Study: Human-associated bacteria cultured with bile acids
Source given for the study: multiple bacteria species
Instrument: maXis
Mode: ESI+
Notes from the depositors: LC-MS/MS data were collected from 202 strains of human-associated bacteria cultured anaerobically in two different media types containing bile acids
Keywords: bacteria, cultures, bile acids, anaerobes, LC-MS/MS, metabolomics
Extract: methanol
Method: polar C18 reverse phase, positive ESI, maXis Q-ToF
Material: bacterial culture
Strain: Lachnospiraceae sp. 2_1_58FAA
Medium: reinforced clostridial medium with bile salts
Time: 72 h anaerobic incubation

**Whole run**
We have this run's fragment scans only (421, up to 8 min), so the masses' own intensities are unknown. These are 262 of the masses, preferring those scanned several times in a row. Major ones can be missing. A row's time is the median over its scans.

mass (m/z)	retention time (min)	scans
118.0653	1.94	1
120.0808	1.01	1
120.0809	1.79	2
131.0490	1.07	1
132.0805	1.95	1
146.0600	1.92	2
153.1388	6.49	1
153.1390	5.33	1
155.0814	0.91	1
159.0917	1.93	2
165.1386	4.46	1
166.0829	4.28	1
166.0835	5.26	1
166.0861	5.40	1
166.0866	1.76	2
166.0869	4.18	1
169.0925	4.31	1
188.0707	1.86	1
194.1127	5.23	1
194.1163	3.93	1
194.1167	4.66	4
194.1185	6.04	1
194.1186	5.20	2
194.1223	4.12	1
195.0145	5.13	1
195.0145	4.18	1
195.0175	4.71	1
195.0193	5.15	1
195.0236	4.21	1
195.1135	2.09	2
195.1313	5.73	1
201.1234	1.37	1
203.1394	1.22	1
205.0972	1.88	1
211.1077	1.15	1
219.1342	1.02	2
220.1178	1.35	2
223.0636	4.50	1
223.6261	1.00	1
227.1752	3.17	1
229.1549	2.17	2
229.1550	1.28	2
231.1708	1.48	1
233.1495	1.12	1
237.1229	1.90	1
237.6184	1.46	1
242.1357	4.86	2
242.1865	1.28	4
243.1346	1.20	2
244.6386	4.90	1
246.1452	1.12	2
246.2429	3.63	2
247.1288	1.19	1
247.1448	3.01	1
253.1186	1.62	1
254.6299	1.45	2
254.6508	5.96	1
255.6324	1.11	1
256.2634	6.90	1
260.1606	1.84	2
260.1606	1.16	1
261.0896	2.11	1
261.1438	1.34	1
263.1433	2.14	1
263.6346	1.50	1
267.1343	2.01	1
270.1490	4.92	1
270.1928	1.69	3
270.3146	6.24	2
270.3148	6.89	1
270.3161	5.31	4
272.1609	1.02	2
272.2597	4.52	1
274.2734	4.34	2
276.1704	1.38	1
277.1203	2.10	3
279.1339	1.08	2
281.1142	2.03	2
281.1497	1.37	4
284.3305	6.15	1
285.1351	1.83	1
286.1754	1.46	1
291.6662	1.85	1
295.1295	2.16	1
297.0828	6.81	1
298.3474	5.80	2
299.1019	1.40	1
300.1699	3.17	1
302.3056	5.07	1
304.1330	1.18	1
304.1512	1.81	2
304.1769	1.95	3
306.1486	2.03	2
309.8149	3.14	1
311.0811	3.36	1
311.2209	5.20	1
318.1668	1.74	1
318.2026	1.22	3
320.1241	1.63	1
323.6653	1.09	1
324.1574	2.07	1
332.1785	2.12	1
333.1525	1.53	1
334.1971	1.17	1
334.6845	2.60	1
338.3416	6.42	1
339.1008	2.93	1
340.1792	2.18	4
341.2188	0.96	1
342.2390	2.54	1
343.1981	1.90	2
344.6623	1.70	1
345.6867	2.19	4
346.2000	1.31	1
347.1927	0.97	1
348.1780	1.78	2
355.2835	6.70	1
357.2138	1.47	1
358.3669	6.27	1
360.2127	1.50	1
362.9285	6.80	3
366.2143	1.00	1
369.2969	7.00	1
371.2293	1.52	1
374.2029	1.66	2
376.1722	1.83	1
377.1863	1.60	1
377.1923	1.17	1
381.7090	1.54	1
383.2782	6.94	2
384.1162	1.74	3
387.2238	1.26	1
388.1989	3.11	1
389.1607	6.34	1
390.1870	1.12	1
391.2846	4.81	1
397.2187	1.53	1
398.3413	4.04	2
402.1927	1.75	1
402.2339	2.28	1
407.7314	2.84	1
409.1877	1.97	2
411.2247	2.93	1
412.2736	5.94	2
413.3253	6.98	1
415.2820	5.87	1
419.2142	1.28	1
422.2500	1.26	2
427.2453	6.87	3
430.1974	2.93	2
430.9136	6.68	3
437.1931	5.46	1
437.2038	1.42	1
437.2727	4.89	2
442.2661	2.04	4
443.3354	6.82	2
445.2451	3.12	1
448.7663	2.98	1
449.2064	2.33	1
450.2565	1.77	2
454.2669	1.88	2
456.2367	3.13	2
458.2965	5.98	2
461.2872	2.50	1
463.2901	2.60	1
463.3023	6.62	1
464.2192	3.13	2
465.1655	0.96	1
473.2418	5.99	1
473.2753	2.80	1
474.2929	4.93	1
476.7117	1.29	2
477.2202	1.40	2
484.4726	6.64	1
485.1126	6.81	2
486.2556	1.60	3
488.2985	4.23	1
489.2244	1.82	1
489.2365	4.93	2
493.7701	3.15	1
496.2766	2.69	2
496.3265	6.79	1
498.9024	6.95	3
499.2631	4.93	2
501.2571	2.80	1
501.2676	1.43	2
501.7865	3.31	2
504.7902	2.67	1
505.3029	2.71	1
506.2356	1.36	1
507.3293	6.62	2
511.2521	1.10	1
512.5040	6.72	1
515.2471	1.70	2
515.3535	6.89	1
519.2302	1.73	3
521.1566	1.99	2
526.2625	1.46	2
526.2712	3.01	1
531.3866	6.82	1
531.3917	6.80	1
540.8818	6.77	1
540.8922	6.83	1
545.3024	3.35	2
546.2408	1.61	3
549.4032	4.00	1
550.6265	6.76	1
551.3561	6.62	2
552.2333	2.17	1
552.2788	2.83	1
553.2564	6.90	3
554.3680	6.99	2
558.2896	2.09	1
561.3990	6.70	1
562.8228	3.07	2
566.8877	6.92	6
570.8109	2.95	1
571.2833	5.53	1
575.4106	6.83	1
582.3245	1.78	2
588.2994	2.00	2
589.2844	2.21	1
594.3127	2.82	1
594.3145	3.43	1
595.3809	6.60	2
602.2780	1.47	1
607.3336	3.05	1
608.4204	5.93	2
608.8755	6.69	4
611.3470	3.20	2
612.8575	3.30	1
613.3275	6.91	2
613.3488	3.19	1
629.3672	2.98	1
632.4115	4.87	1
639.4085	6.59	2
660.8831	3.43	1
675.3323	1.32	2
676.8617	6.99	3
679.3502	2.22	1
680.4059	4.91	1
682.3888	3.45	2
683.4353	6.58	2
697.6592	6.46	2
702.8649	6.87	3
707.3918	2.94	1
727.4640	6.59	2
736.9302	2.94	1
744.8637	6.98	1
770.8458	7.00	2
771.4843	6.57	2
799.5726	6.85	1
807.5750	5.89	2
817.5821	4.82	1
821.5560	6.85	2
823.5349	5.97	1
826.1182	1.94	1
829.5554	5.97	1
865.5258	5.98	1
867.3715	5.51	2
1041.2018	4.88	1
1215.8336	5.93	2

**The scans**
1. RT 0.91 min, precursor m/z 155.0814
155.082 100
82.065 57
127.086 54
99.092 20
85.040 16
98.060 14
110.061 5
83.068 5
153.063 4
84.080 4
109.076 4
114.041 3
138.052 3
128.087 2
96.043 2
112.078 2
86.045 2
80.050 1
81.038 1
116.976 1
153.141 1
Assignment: Likely Cyclo-prolylglycine, O=C1NCC(=O)N2CCCC12 or a close isomer (C7H10N2O2, [M+H]+). Likely class: Carboxylic acids and derivatives.
Assigned peaks: 155.082 C7H11N2O2+ (precursor); 127.086 C6H11N2O+; 110.061 C6H8NO+; 109.076 C6H9N2+; 99.092 C5H11N2+; 98.060 C5H8NO+; 85.040 C3H5N2O+; 84.080 C5H10N+; 82.065 C5H8N+

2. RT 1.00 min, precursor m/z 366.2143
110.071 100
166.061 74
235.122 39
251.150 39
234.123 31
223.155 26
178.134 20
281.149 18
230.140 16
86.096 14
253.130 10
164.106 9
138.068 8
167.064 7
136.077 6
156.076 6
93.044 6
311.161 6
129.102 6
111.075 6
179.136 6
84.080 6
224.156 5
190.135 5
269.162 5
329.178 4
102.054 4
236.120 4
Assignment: [M+H]+ of C17H27N5O4; a weak lead is CCC(C)C(N)C(=O)NC(Cc1cnc[nH]1)C(=O)N1CCCC1C(=O)O or something close to it.
Assigned peaks: 281.149 C14H21N2O4+; 269.162 C12H21N4O3+; 253.130 C11H17N4O3+; 251.150 C12H19N4O2+; 235.122 C16H15N2+; 234.123 C12H16N3O2+; 223.155 C11H19N4O+; 178.134 C10H16N3+; 166.061 C7H8N3O2+; 156.076 C6H10N3O2+; 129.102 C6H13N2O+; 110.071 C5H8N3+; 93.044 C5H5N2+; 86.096 C5H12N+

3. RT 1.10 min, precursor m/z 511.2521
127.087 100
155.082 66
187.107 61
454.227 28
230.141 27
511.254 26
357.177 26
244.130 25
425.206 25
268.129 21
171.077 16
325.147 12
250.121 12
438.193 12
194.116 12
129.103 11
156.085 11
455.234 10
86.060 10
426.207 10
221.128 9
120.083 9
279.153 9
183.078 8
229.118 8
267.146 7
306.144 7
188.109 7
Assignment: [M+H]+ of C22H34N6O8; a weak lead is CC(NC(=O)C1CCCN1C(=O)CNC(=O)C1CC(O)CN1C(=O)C1CCCN1C(=O)CN)C(=O)O or something close to it.
Assigned peaks: 511.254 C22H35N6O8+ (precursor); 357.177 C15H25N4O6+; 325.147 C9H21N6O7+; 268.129 C12H18N3O4+; 244.130 C10H18N3O4+; 230.141 C14H18N2O+•; 229.118 C10H17N2O4+; 221.128 C12H17N2O2+; 194.116 C9H14N4O+•; 187.107 C8H15N2O3+; 171.077 C7H11N2O3+; 155.082 C7H11N2O2+; 129.103 C6H13N2O+; 127.087 C6H11N2O+; 86.060 C4H8NO+

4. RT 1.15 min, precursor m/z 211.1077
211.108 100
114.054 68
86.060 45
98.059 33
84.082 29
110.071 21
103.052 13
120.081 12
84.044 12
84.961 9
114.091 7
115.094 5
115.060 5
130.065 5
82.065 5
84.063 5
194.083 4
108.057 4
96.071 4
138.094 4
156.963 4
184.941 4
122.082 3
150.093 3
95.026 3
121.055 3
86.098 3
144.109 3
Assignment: [M+H]+ of C10H14N2O3; a weak lead is Cyclic-Pro-hyp, O=C1C2CC(O)CN2C(=O)C2CCCN12 or something close to it. Likely class: Carboxylic acids and derivatives.
Assigned peaks: 211.108 C10H15N2O3+ (precursor); 130.065 C9H8N+; 120.081 C8H10N+; 114.091 C6H12NO+; 114.054 C5H8NO2+; 98.059 C5H8NO+; 86.060 C4H8NO+; 84.082 C5H10N+; 84.044 C4H6NO+; 82.065 C5H8N+

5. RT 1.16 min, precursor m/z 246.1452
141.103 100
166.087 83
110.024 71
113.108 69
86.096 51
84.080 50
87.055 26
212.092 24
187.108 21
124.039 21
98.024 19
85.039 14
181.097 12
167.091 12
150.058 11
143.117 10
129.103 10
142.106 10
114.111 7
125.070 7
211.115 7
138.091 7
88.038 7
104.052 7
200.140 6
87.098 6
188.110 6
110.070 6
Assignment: [M+H]+ of C10H19N3O4; a weak lead is Asn-Leu, CC(C)CC(NC(=O)C(N)CC(N)=O)C(=O)O or something close to it. Likely class: Carboxylic acids and derivatives.
Assigned peaks: 200.140 C9H18N3O2+; 187.108 C8H15N2O3+; 181.097 C9H13N2O2+; 166.087 C9H12NO2+; 143.117 C7H15N2O+; 141.103 C7H13N2O+; 138.091 C8H12NO+; 129.103 C6H13N2O+; 124.039 C6H6NO2+; 113.108 C6H13N2+; 110.024 C5H4NO2+; 98.024 C4H4NO2+; 87.055 C3H7N2O+; 86.096 C5H12N+; 85.039 C3H5N2O+; 84.080 C5H10N+

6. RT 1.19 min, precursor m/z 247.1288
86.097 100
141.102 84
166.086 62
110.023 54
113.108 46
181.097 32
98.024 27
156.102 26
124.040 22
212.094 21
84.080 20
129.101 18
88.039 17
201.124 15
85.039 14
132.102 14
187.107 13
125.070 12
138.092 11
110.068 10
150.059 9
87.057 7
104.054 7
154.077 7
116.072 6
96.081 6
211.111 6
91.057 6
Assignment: [M+H]+ of C10H18N2O5; a weak lead is aspartylleucine, CC(C)CC(NC(=O)C(N)CC(=O)O)C(=O)O or something close to it. Likely class: Carboxylic acids and derivatives.
Assigned peaks: 201.124 C9H17N2O3+; 187.107 C8H15N2O3+; 181.097 C9H13N2O2+; 166.086 C9H12NO2+; 156.102 C8H14NO2+; 141.102 C7H13N2O+; 138.092 C8H12NO+; 132.102 C6H14NO2+; 125.070 C6H9N2O+; 124.040 C6H6NO2+; 113.108 C6H13N2+; 110.023 C5H4NO2+; 98.024 C4H4NO2+; 96.081 C6H10N+; 88.039 C3H6NO2+; 86.097 C5H12N+; 85.039 C3H5N2O+; 84.080 C5H10N+

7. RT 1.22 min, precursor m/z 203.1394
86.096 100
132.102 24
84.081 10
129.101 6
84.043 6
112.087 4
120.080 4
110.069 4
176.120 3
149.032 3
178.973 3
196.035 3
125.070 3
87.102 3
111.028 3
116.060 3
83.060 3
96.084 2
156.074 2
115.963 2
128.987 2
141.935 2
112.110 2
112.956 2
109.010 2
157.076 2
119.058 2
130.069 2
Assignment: [M+H]+ of C9H18N2O3; a weak lead is Ala-Leu, CC(C)CC(NC(=O)C(C)N)C(=O)O or something close to it. Likely class: Carboxylic acids and derivatives.
Assigned peaks: 132.102 C6H14NO2+; 129.101 C6H13N2O+; 120.080 C8H10N+; 86.096 C5H12N+; 84.081 C5H10N+

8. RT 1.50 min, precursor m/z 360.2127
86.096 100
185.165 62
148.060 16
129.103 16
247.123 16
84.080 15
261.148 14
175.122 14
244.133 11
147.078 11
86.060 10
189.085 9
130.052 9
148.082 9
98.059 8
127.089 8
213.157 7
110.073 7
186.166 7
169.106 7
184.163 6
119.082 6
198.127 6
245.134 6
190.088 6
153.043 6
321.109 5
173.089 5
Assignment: [M+H]+ of C16H29N3O6; a weak lead is Leu-Val-Glu, CC(C)CC(N)C(=O)NC(C(=O)NC(CCC(=O)O)C(=O)O)C(C)C or something close to it.
Assigned peaks: 261.148 C14H19N3O2+•; 244.133 C15H18NO2+; 198.127 C14H16N+; 185.165 C10H21N2O+; 148.060 C5H10NO4+; 147.078 C8H9N3+•; 129.103 C6H13N2O+; 119.082 C4H11N2O2+; 86.096 C5H12N+; 86.060 C4H8NO+; 84.080 C5H10N+
Candidates for C16H29N3O6 [M+H]+, with the chance of each: 0.28 Leu-Val-Glu, CC(C)CC(N)C(=O)NC(C(=O)NC(CCC(=O)O)C(=O)O)C(C)C; 0.13 Ile-Val-Glu, CCC(C)C(N)C(=O)NC(C(=O)NC(CCC(=O)O)C(=O)O)C(C)C; 0.59 something else

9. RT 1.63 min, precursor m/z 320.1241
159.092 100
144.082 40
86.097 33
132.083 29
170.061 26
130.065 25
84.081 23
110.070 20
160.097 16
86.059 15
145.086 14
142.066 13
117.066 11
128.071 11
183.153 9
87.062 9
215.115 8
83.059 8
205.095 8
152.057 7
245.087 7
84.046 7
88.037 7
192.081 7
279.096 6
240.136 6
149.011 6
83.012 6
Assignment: Likely Tryptophyl-Aspartate, NC(Cc1c[nH]c2ccccc12)C(=O)NC(CC(=O)O)C(=O)O or a close isomer (C15H17N3O5, [M+H]+).
Assigned peaks: 192.081 C14H10N+; 159.092 C10H11N2+; 142.066 C10H8N+; 130.065 C9H8N+; 128.071 C6H10NO2+; 117.066 C4H9N2O2+; 86.097 C5H12N+; 86.059 C4H8NO+; 84.081 C5H10N+

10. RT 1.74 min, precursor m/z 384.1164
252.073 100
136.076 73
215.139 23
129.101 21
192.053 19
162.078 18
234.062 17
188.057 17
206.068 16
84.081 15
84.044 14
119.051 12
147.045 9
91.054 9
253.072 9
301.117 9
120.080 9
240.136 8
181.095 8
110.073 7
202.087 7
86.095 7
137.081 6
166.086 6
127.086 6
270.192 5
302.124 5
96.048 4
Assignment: [M+H]+ of C14H17N5O8, probably S-N6-succinyladenosine, O=C(O)CC(Nc1ncnc2c1ncn2C1OC(CO)C(O)C1O)C(=O)O. Likely class: Purine nucleosides.
Assigned peaks: 252.073 C9H10N5O4+; 234.062 C9H8N5O3+; 206.068 C8H8N5O2+; 202.087 C12H12NO2+; 192.053 C9H8N2O3+•; 188.057 C8H6N5O+; 166.086 C9H12NO2+; 162.078 C7H8N5+; 147.045 C9H7O2+; 136.076 C8H10NO+; 129.101 C6H13N2O+; 127.086 C6H11N2O+; 120.080 C8H10N+; 91.054 C7H7+; 84.081 C5H10N+; 84.044 C4H6NO+
Candidates for C14H17N5O8 [M+H]+, with the chance of each: 0.79 S-N6-succinyladenosine, O=C(O)CC(Nc1ncnc2c1ncn2C1OC(CO)C(O)C1O)C(=O)O; 0.21 something else

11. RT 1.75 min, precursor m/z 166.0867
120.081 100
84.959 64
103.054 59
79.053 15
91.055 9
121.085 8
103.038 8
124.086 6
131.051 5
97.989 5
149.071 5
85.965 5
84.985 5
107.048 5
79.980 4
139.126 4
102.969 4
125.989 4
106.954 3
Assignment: [M+H]+ of C9H11NO2, probably Phenylalanine, NC(Cc1ccccc1)C(=O)O. This scan alone may not settle the call.
Assigned peaks: 120.081 C8H10N+ phenylalanine immonium; 107.048 C7H7O+; 103.054 C8H7+; 91.055 C7H7+ benzyl/tropylium
Candidates for C9H11NO2 [M+H]+, with the chance of each: 0.78 Phenylalanine, NC(Cc1ccccc1)C(=O)O; 0.22 something else

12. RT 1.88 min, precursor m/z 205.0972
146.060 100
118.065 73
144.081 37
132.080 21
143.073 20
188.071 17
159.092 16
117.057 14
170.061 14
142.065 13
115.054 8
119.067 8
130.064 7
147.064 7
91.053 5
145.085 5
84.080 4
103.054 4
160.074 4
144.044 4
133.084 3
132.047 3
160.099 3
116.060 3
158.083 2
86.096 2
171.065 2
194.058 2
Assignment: [M+H]+ of Tryptophan (C11H12N2O2); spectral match. NC(Cc1c[nH]c2ccccc12)C(=O)O.
Assigned peaks: 188.071 C11H10NO2+; 170.061 C11H8NO+; 159.092 C10H11N2+ tryptophan immonium; 146.060 C9H8NO+; 144.081 C10H10N+; 143.073 C10H9N+•; 142.065 C10H8N+; 132.080 C9H10N+; 130.064 C9H8N+ indolylmethyl (quinolinium); 118.065 C8H8N+; 117.057 C8H7N+•; 115.054 C9H7+; 91.053 C7H7+

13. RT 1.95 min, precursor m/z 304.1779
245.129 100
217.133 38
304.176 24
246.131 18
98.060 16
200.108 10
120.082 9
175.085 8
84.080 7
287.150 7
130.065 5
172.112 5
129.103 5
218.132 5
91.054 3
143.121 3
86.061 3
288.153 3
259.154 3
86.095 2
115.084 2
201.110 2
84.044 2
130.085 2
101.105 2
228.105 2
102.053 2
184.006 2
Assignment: Likely N=C(N)NCCCC1NC(=O)C(Cc2ccccc2)NC1=O or a close isomer (C15H21N5O2, [M+H]+). Likely class: Carboxylic acids and derivatives.
Assigned peaks: 304.176 C15H22N5O2+ (precursor); 287.150 C15H19N4O2+; 245.129 C14H17N2O2+; 217.133 C13H17N2O+; 200.108 C13H14NO+; 172.112 C12H14N+; 130.065 C9H8N+; 129.103 C6H13N2O+; 120.082 C8H10N+; 98.060 C5H8NO+; 84.080 C5H10N+

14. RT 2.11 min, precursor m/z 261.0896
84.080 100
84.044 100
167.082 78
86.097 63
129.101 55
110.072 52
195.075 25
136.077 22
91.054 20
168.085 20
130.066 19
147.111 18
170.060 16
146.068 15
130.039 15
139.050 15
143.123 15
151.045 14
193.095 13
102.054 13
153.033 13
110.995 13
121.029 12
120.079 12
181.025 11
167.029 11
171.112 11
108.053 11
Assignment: [M+H]+ of C10H16N2O4S; a weak lead is PyroGlu-Met, CSCCC(NC(=O)C1CCC(=O)N1)C(=O)O or something close to it. This scan alone may not settle the call.
Assigned peaks: 171.112 C8H15N2O2+; 167.082 C8H11N2O2+; 153.033 C3H9N2O3S+; 151.045 C8H9NS+•; 139.050 C6H7N2O2+; 129.101 C6H13N2O+; 121.029 C7H5O2+; 110.995 C4HNO3+•; 102.054 C4H8NO2+; 91.054 C7H7+; 86.097 C5H12N+; 84.080 C5H10N+; 84.044 C4H6NO+
Candidates for C10H16N2O4S [M+H]+, with the chance of each: 0.11 PyroGlu-Met, CSCCC(NC(=O)C1CCC(=O)N1)C(=O)O; 0.89 something else

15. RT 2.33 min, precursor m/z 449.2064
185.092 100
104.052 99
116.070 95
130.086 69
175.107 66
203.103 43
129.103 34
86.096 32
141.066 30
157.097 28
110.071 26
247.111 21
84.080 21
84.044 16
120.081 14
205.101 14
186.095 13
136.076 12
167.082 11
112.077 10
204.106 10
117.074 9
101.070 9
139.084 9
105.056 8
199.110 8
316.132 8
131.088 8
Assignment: [M+H]+ of C18H32N4O7S; a weak lead is CSCCC(NC(=O)C(NC(=O)C(N)C(C)O)C(C)O)C(=O)N1CCCC1C(=O)O or something close to it.
Assigned peaks: 316.132 C13H22N3O4S+; 247.111 C10H19N2O3S+; 203.103 C8H15N2O4+; 185.092 C8H13N2O3+; 175.107 C7H15N2O3+; 167.082 C8H11N2O2+; 157.097 C7H13N2O2+; 141.066 C6H9N2O2+; 136.076 C8H10NO+; 130.086 C6H12NO2+; 129.103 C6H13N2O+; 120.081 C8H10N+; 116.070 C5H10NO2+; 110.071 C5H8N3+; 104.052 C4H10NS+; 86.096 C5H12N+; 84.080 C5H10N+; 84.044 C4H6NO+

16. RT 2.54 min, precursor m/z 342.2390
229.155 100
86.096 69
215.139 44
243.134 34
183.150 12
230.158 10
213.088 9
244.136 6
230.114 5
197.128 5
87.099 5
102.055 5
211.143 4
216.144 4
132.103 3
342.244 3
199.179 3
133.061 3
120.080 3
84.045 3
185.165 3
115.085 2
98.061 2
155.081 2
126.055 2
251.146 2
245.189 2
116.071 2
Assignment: Likely diprotin A, CCC(C)C(N)C(=O)N1CCCC1C(=O)NC(C(=O)O)C(C)CC or a close isomer (C17H31N3O4, [M+H]+).
Assigned peaks: 243.134 C11H19N2O4+; 230.114 C9H16N3O4+; 229.155 C11H21N2O3+; 215.139 C10H19N2O3+; 213.088 C9H13N2O4+; 197.128 C10H17N2O2+; 183.150 C10H19N2O+; 102.055 C4H8NO2+; 86.096 C5H12N+

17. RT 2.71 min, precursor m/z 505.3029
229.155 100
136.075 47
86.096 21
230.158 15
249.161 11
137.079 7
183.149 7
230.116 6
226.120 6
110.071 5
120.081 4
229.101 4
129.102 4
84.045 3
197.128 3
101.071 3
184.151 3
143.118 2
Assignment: [M+H]+ of C26H40N4O6; a weak lead is CCC(C)C(NC(=O)C1CCCN1C(=O)C(NC(=O)C(N)Cc1ccc(O)cc1)C(C)CC)C(=O)O or something close to it.
Assigned peaks: 249.161 C14H21N2O2+; 229.155 C11H21N2O3+; 229.101 C18H13+; 183.149 C10H19N2O+; 136.075 C8H10NO+; 129.102 C6H13N2O+; 120.081 C8H10N+; 110.071 C5H8N3+; 86.096 C5H12N+
Candidates for C26H40N4O6 [M+H]+, with the chance of each: 0.38 CCC(C)C(NC(=O)C1CCCN1C(=O)C(NC(=O)C(N)Cc1ccc(O)cc1)C(C)CC)C(=O)O; 0.03 CCC(C)C(NC(=O)C1CCCN1C(=O)C(CC(C)C)NC(=O)C(N)Cc1ccc(O)cc1)C(=O)O (in silico); 0.03 CCC(C)C(NC(=O)C(N)Cc1ccc(O)cc1)C(=O)N1CCCC1C(=O)NC(CC(C)C)C(=O)O (in silico); 0.56 something else

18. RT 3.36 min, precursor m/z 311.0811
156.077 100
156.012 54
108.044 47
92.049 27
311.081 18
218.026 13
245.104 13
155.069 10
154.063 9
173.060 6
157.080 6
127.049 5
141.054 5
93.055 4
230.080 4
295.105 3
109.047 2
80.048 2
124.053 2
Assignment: [M+H]+ of C12H14N4O4S, probably Sulfadimethoxine, COc1cc(NS(=O)(=O)c2ccc(N)cc2)nc(OC)n1. Likely class: Benzene and substituted derivatives.
Assigned peaks: 311.081 C12H15N4O4S+ (precursor); 245.104 C12H13N4O2+; 156.077 C6H10N3O2+; 156.012 C6H6NO2S+; 155.069 C8H11O3+; 141.054 C7H9O3+; 127.049 C5H7N2O2+; 108.044 C6H6NO+; 92.049 C6H6N+
Candidates for C12H14N4O4S [M+H]+, with the chance of each: 0.79 Sulfadimethoxine, COc1cc(NS(=O)(=O)c2ccc(N)cc2)nc(OC)n1; 0.09 sulphamoprine, COc1cc(OC)nc(NS(=O)(=O)c2ccc(N)cc2)n1; 0.05 Sulfadoxine, COc1ncnc(NS(=O)(=O)c2ccc(N)cc2)c1OC; 0.07 something else

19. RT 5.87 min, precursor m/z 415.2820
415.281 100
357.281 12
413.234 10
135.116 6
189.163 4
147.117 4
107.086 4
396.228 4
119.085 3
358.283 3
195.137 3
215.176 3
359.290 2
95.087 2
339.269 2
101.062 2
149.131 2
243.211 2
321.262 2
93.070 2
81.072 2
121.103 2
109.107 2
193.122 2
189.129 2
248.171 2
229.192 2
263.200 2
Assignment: [M+Na]+ of C24H40O4; a weak lead is Deoxycholic acid, CC(CCC(=O)O)C1CCC2C3CCC4CC(O)CCC4(C)C3CC(O)C12C or something close to it. Likely class: Steroids and steroid derivatives.
Assigned peaks: 415.281 C24H40NaO4+ (precursor); 357.281 C24H37O2+; 339.269 C24H35O+; 263.200 C17H27O2+; 243.211 C18H27+; 195.137 C12H19O2+; 193.122 C12H17O2+; 189.163 C14H21+; 147.117 C11H15+; 135.116 C10H15+; 119.085 C9H11+; 107.086 C8H11+; 93.070 C7H9+
Candidates for C24H40O4 [M+Na]+, with the chance of each: 0.07 Deoxycholic acid, CC(CCC(=O)O)C1CCC2C3CCC4CC(O)CCC4(C)C3CC(O)C12C; 0.04 Hyodeoxycholic acid, CC(CCC(=O)O)C1CCC2C3CC(O)C4CC(O)CCC4(C)C3CCC12C; 0.03 ChenoDeoxyCholic acid, CC(CCC(=O)O)C1CCC2C3C(O)CC4CC(O)CCC4(C)C3CCC12C; 0.86 something else

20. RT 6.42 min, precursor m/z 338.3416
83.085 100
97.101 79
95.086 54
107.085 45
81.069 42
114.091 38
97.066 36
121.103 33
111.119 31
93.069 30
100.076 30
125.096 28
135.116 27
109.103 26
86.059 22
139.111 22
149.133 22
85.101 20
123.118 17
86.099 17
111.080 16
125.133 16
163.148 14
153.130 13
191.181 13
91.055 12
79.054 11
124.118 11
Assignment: Tentatively the lipid FA 22:1 amide (C22H43NO, [M+H]+).
Assigned peaks: 163.148 C12H19+; 149.133 C11H17+; 139.111 C9H15O+; 125.133 C9H17+; 125.096 C8H13O+; 114.091 C6H12NO+; 111.080 C7H11O+; 107.085 C8H11+; 100.076 C5H10NO+; 97.101 C7H13+; 97.066 C6H9O+; 95.086 C7H11+; 93.069 C7H9+; 91.055 C7H7+; 85.101 C6H13+; 83.085 C6H11+; 81.069 C6H9+; 79.054 C6H7+

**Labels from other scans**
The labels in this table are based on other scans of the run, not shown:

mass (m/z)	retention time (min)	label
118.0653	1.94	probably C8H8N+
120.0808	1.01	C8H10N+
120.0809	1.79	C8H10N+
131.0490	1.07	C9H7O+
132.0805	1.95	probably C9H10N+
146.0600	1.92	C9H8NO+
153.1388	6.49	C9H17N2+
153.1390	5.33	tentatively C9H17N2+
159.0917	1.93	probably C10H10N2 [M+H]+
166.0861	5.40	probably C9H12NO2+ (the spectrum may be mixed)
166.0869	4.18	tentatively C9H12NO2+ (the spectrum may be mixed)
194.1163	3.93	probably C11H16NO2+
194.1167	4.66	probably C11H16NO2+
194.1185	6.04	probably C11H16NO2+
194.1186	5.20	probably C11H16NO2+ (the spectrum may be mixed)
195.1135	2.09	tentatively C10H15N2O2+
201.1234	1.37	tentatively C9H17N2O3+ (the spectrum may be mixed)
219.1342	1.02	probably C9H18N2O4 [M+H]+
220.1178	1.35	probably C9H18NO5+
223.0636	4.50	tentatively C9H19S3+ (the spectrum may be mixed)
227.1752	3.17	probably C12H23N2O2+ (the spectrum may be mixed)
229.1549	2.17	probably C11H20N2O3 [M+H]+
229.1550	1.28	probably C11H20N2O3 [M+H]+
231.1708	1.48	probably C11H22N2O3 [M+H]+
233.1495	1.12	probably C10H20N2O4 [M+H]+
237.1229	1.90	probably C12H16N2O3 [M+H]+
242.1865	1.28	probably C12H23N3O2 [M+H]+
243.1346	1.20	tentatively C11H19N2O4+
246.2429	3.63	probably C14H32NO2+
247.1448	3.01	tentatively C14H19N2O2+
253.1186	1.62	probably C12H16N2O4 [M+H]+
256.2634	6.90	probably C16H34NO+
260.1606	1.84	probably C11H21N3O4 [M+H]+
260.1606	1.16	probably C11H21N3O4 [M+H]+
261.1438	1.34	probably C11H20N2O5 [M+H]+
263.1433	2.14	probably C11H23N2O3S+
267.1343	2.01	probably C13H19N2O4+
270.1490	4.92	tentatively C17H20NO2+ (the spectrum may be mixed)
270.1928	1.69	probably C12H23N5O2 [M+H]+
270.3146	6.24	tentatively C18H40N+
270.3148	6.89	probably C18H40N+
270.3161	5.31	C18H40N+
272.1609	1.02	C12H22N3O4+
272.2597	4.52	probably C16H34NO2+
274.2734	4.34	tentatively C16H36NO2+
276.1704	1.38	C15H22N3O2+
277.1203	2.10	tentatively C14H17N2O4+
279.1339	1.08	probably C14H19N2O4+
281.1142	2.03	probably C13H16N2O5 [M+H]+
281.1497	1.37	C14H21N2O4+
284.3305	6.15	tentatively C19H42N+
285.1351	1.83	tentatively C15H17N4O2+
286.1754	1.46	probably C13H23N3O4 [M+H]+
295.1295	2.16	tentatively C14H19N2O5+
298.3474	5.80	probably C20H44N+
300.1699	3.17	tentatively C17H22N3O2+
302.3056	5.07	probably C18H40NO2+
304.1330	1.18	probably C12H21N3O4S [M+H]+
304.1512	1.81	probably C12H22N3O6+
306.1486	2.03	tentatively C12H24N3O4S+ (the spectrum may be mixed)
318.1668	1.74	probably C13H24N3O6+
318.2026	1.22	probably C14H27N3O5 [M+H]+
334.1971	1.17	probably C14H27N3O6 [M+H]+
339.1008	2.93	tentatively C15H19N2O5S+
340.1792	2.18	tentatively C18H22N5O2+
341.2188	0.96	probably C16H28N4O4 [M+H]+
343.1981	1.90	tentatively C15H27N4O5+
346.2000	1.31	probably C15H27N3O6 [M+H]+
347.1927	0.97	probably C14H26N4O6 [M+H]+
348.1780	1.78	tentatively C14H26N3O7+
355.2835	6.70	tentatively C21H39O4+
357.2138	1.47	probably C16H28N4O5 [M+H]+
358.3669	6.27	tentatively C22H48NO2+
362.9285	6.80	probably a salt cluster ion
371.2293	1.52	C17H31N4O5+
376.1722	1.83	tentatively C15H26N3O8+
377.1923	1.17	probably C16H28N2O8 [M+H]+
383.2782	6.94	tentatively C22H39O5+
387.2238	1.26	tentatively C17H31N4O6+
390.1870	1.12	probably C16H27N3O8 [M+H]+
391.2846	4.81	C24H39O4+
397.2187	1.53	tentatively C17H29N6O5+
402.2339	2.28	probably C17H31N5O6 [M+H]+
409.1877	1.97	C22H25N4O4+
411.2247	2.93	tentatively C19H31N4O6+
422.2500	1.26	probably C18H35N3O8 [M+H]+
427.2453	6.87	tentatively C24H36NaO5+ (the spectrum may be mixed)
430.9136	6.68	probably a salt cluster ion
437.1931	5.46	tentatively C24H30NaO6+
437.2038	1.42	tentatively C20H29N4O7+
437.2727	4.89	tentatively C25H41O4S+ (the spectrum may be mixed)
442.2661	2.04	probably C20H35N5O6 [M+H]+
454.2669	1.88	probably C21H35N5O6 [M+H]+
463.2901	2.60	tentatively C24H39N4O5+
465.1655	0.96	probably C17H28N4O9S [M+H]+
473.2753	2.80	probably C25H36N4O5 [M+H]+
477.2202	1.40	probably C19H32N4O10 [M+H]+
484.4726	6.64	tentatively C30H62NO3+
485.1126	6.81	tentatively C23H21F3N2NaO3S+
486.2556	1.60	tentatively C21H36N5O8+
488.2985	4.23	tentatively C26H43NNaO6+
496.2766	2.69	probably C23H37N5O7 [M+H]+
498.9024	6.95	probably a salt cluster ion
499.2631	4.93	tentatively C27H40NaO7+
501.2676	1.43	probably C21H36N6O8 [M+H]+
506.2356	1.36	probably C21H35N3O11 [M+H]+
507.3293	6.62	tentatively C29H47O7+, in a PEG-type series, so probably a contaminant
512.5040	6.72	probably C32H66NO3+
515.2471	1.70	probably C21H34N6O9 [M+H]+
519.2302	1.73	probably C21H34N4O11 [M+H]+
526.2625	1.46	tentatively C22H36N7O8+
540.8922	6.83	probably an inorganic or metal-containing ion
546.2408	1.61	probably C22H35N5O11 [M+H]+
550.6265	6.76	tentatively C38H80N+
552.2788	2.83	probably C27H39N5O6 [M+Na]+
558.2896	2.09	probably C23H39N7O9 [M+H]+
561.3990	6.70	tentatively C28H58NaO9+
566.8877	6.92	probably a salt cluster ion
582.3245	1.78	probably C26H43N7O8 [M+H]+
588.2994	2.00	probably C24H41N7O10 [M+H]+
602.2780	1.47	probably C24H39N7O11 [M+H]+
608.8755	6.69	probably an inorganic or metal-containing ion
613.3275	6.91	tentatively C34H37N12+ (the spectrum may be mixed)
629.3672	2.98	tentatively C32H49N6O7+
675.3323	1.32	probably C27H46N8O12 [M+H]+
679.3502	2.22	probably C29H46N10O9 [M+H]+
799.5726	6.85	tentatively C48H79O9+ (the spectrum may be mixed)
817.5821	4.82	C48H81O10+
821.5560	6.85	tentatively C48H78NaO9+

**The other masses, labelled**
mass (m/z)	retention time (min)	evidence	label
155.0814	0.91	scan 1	likely Cyclo-prolylglycine or an isomer, C7H10N2O2 [M+H]+
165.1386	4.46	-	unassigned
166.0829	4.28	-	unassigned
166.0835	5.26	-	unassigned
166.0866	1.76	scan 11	likely Phenylalanine, C9H11NO2 [M+H]+
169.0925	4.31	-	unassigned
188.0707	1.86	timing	probably [M+H-NH3]+ of the molecule that gives 205.0972 (putatively Tryptophan)
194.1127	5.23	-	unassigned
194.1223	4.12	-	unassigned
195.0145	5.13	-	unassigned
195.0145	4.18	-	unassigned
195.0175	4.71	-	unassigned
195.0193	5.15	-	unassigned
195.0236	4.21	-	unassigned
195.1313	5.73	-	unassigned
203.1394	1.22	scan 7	tentatively Ala-Leu or an isomer, C9H18N2O3 [M+H]+
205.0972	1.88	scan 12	putatively Tryptophan, C11H12N2O2 [M+H]+
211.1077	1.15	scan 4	tentatively Cyclic-Pro-hyp or an isomer, C10H14N2O3 [M+H]+
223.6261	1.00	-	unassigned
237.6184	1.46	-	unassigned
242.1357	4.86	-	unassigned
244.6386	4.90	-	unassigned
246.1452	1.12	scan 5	tentatively Asn-Leu or an isomer, C10H19N3O4 [M+H]+
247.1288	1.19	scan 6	tentatively aspartylleucine or an isomer, C10H18N2O5 [M+H]+
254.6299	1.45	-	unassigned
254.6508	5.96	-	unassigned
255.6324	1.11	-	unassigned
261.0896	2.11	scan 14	tentatively PyroGlu-Met or an isomer, C10H16N2O4S [M+H]+
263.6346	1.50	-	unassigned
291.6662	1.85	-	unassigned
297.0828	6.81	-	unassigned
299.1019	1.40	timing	probably [M+K]+ of the molecule that gives 261.1438 (C11H20N2O5)
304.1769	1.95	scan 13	likely N=C(N)NCCCC1NC(=O)C(Cc2ccccc2)NC1=O or an isomer, C15H21N5O2 [M+H]+
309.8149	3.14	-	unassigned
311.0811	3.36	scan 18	likely Sulfadimethoxine, C12H14N4O4S [M+H]+, often an added standard
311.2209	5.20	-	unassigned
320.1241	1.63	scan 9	likely Tryptophyl-Aspartate or an isomer, C15H17N3O5 [M+H]+
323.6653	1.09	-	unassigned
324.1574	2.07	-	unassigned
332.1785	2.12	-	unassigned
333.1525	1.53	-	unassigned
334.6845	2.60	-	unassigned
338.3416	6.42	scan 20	tentatively FA 22:1 amide, C22H43NO [M+H]+, usually a lab contaminant
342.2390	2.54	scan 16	likely diprotin A or an isomer, C17H31N3O4 [M+H]+
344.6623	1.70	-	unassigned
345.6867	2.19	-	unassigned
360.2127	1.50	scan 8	tentatively Leu-Val-Glu or an isomer, C16H29N3O6 [M+H]+
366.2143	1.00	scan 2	tentatively CCC(C)C(N)C(=O)NC(Cc1cnc[nH]1)C(=O)N1CCCC1C(=O)O or an isomer, C17H27N5O4 [M+H]+
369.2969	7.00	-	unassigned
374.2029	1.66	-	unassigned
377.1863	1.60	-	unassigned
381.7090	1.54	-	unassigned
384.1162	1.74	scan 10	likely S-N6-succinyladenosine, C14H17N5O8 [M+H]+
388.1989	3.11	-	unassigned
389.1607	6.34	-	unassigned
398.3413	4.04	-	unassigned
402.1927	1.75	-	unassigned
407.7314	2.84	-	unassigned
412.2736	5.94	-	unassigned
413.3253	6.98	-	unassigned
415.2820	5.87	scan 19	tentatively Deoxycholic acid or an isomer, C24H40O4 [M+Na]+
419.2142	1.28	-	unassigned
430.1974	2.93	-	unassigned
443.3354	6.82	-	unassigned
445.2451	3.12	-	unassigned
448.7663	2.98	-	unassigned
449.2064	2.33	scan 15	tentatively CSCCC(NC(=O)C(NC(=O)C(N)C(C)O)C(C)O)C(=O)N1CCCC1C(=O)O or an isomer, C18H32N4O7S [M+H]+
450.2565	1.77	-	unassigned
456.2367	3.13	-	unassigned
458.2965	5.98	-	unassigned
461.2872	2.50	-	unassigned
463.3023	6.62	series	probably a PEG-type polymer or detergent, one of a series with steps of C2H4O
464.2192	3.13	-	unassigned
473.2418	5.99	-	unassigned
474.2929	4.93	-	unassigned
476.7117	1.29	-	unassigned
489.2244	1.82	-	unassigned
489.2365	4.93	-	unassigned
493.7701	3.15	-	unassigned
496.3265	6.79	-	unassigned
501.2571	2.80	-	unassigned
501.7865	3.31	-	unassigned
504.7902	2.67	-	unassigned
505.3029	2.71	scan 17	tentatively CCC(C)C(NC(=O)C1CCCN1C(=O)C(NC(=O)C(N)Cc1ccc(O)cc1)C(C)CC)C(=O)O or an isomer, C26H40N4O6 [M+H]+
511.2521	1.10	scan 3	tentatively CC(NC(=O)C1CCCN1C(=O)CNC(=O)C1CC(O)CN1C(=O)C1CCCN1C(=O)CN)C(=O)O or an isomer, C22H34N6O8 [M+H]+
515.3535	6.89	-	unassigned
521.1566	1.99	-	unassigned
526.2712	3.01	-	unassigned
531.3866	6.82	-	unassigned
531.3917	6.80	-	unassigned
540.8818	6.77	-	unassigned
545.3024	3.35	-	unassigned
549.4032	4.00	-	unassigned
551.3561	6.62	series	probably a PEG-type polymer or detergent, one of a series with steps of C2H4O
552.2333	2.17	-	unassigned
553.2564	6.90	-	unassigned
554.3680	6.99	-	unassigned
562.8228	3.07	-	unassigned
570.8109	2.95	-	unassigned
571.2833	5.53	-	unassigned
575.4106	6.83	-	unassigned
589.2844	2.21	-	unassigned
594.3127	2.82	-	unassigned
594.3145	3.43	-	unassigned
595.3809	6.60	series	probably a PEG-type polymer or detergent, one of a series with steps of C2H4O
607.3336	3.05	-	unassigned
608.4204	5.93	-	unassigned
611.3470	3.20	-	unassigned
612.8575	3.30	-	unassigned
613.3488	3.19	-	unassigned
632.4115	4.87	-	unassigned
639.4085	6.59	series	probably a PEG-type polymer or detergent, one of a series with steps of C2H4O
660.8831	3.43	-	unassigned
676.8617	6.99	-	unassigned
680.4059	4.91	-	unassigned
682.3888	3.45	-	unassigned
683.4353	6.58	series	probably a PEG-type polymer or detergent, one of a series with steps of C2H4O
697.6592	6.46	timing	probably [2M+Na]+ of the molecule that gives 338.3416 (tentatively FA 22:1 amide), usually a lab contaminant
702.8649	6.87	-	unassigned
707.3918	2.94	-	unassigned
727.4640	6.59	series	probably a PEG-type polymer or detergent, one of a series with steps of C2H4O
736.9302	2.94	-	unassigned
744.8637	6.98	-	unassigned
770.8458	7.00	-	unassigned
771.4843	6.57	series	probably a PEG-type polymer or detergent, one of a series with steps of C2H4O
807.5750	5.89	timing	probably [2M+Na]+ of the molecule that gives 415.2820 (tentatively Deoxycholic acid or an isomer)
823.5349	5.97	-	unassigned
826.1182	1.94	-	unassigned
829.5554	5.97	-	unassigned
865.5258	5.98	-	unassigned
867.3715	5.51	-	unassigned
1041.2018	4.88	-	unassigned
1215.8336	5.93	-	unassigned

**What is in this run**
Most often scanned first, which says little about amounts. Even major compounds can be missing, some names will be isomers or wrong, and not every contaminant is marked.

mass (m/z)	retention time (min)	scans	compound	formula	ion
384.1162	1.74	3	likely S-N6-succinyladenosine	C14H17N5O8	[M+H]+
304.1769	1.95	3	likely N=C(N)NCCCC1NC(=O)C(Cc2ccccc2)NC1=O or an isomer	C15H21N5O2	[M+H]+
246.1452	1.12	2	tentatively Asn-Leu or an isomer	C10H19N3O4	[M+H]+
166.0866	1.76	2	likely Phenylalanine	C9H11NO2	[M+H]+
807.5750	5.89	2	tentatively Deoxycholic acid or an isomer	C24H40O4	probably [2M+Na]+
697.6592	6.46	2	tentatively FA 22:1 amide, usually a lab contaminant	C22H43NO	probably [2M+Na]+
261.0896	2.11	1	tentatively PyroGlu-Met or an isomer	C10H16N2O4S	[M+H]+
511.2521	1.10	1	tentatively CC(NC(=O)C1CCCN1C(=O)CNC(=O)C1CC(O)CN1C(=O)C1CCCN1C(=O)CN)C(=O)O or an isomer	C22H34N6O8	[M+H]+
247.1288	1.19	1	tentatively aspartylleucine or an isomer	C10H18N2O5	[M+H]+
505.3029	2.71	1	tentatively CCC(C)C(NC(=O)C1CCCN1C(=O)C(NC(=O)C(N)Cc1ccc(O)cc1)C(C)CC)C(=O)O or an isomer	C26H40N4O6	[M+H]+
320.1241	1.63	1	likely Tryptophyl-Aspartate or an isomer	C15H17N3O5	[M+H]+
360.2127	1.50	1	tentatively Leu-Val-Glu or an isomer	C16H29N3O6	[M+H]+
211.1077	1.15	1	tentatively Cyclic-Pro-hyp or an isomer	C10H14N2O3	[M+H]+
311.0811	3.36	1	likely Sulfadimethoxine, often an added standard	C12H14N4O4S	[M+H]+
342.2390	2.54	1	likely diprotin A or an isomer	C17H31N3O4	[M+H]+
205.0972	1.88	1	putatively Tryptophan	C11H12N2O2	[M+H]+
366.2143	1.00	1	tentatively CCC(C)C(N)C(=O)NC(Cc1cnc[nH]1)C(=O)N1CCCC1C(=O)O or an isomer	C17H27N5O4	[M+H]+
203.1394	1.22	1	tentatively Ala-Leu or an isomer	C9H18N2O3	[M+H]+
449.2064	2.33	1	tentatively CSCCC(NC(=O)C(NC(=O)C(N)C(C)O)C(C)O)C(=O)N1CCCC1C(=O)O or an isomer	C18H32N4O7S	[M+H]+
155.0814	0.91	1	likely Cyclo-prolylglycine or an isomer	C7H10N2O2	[M+H]+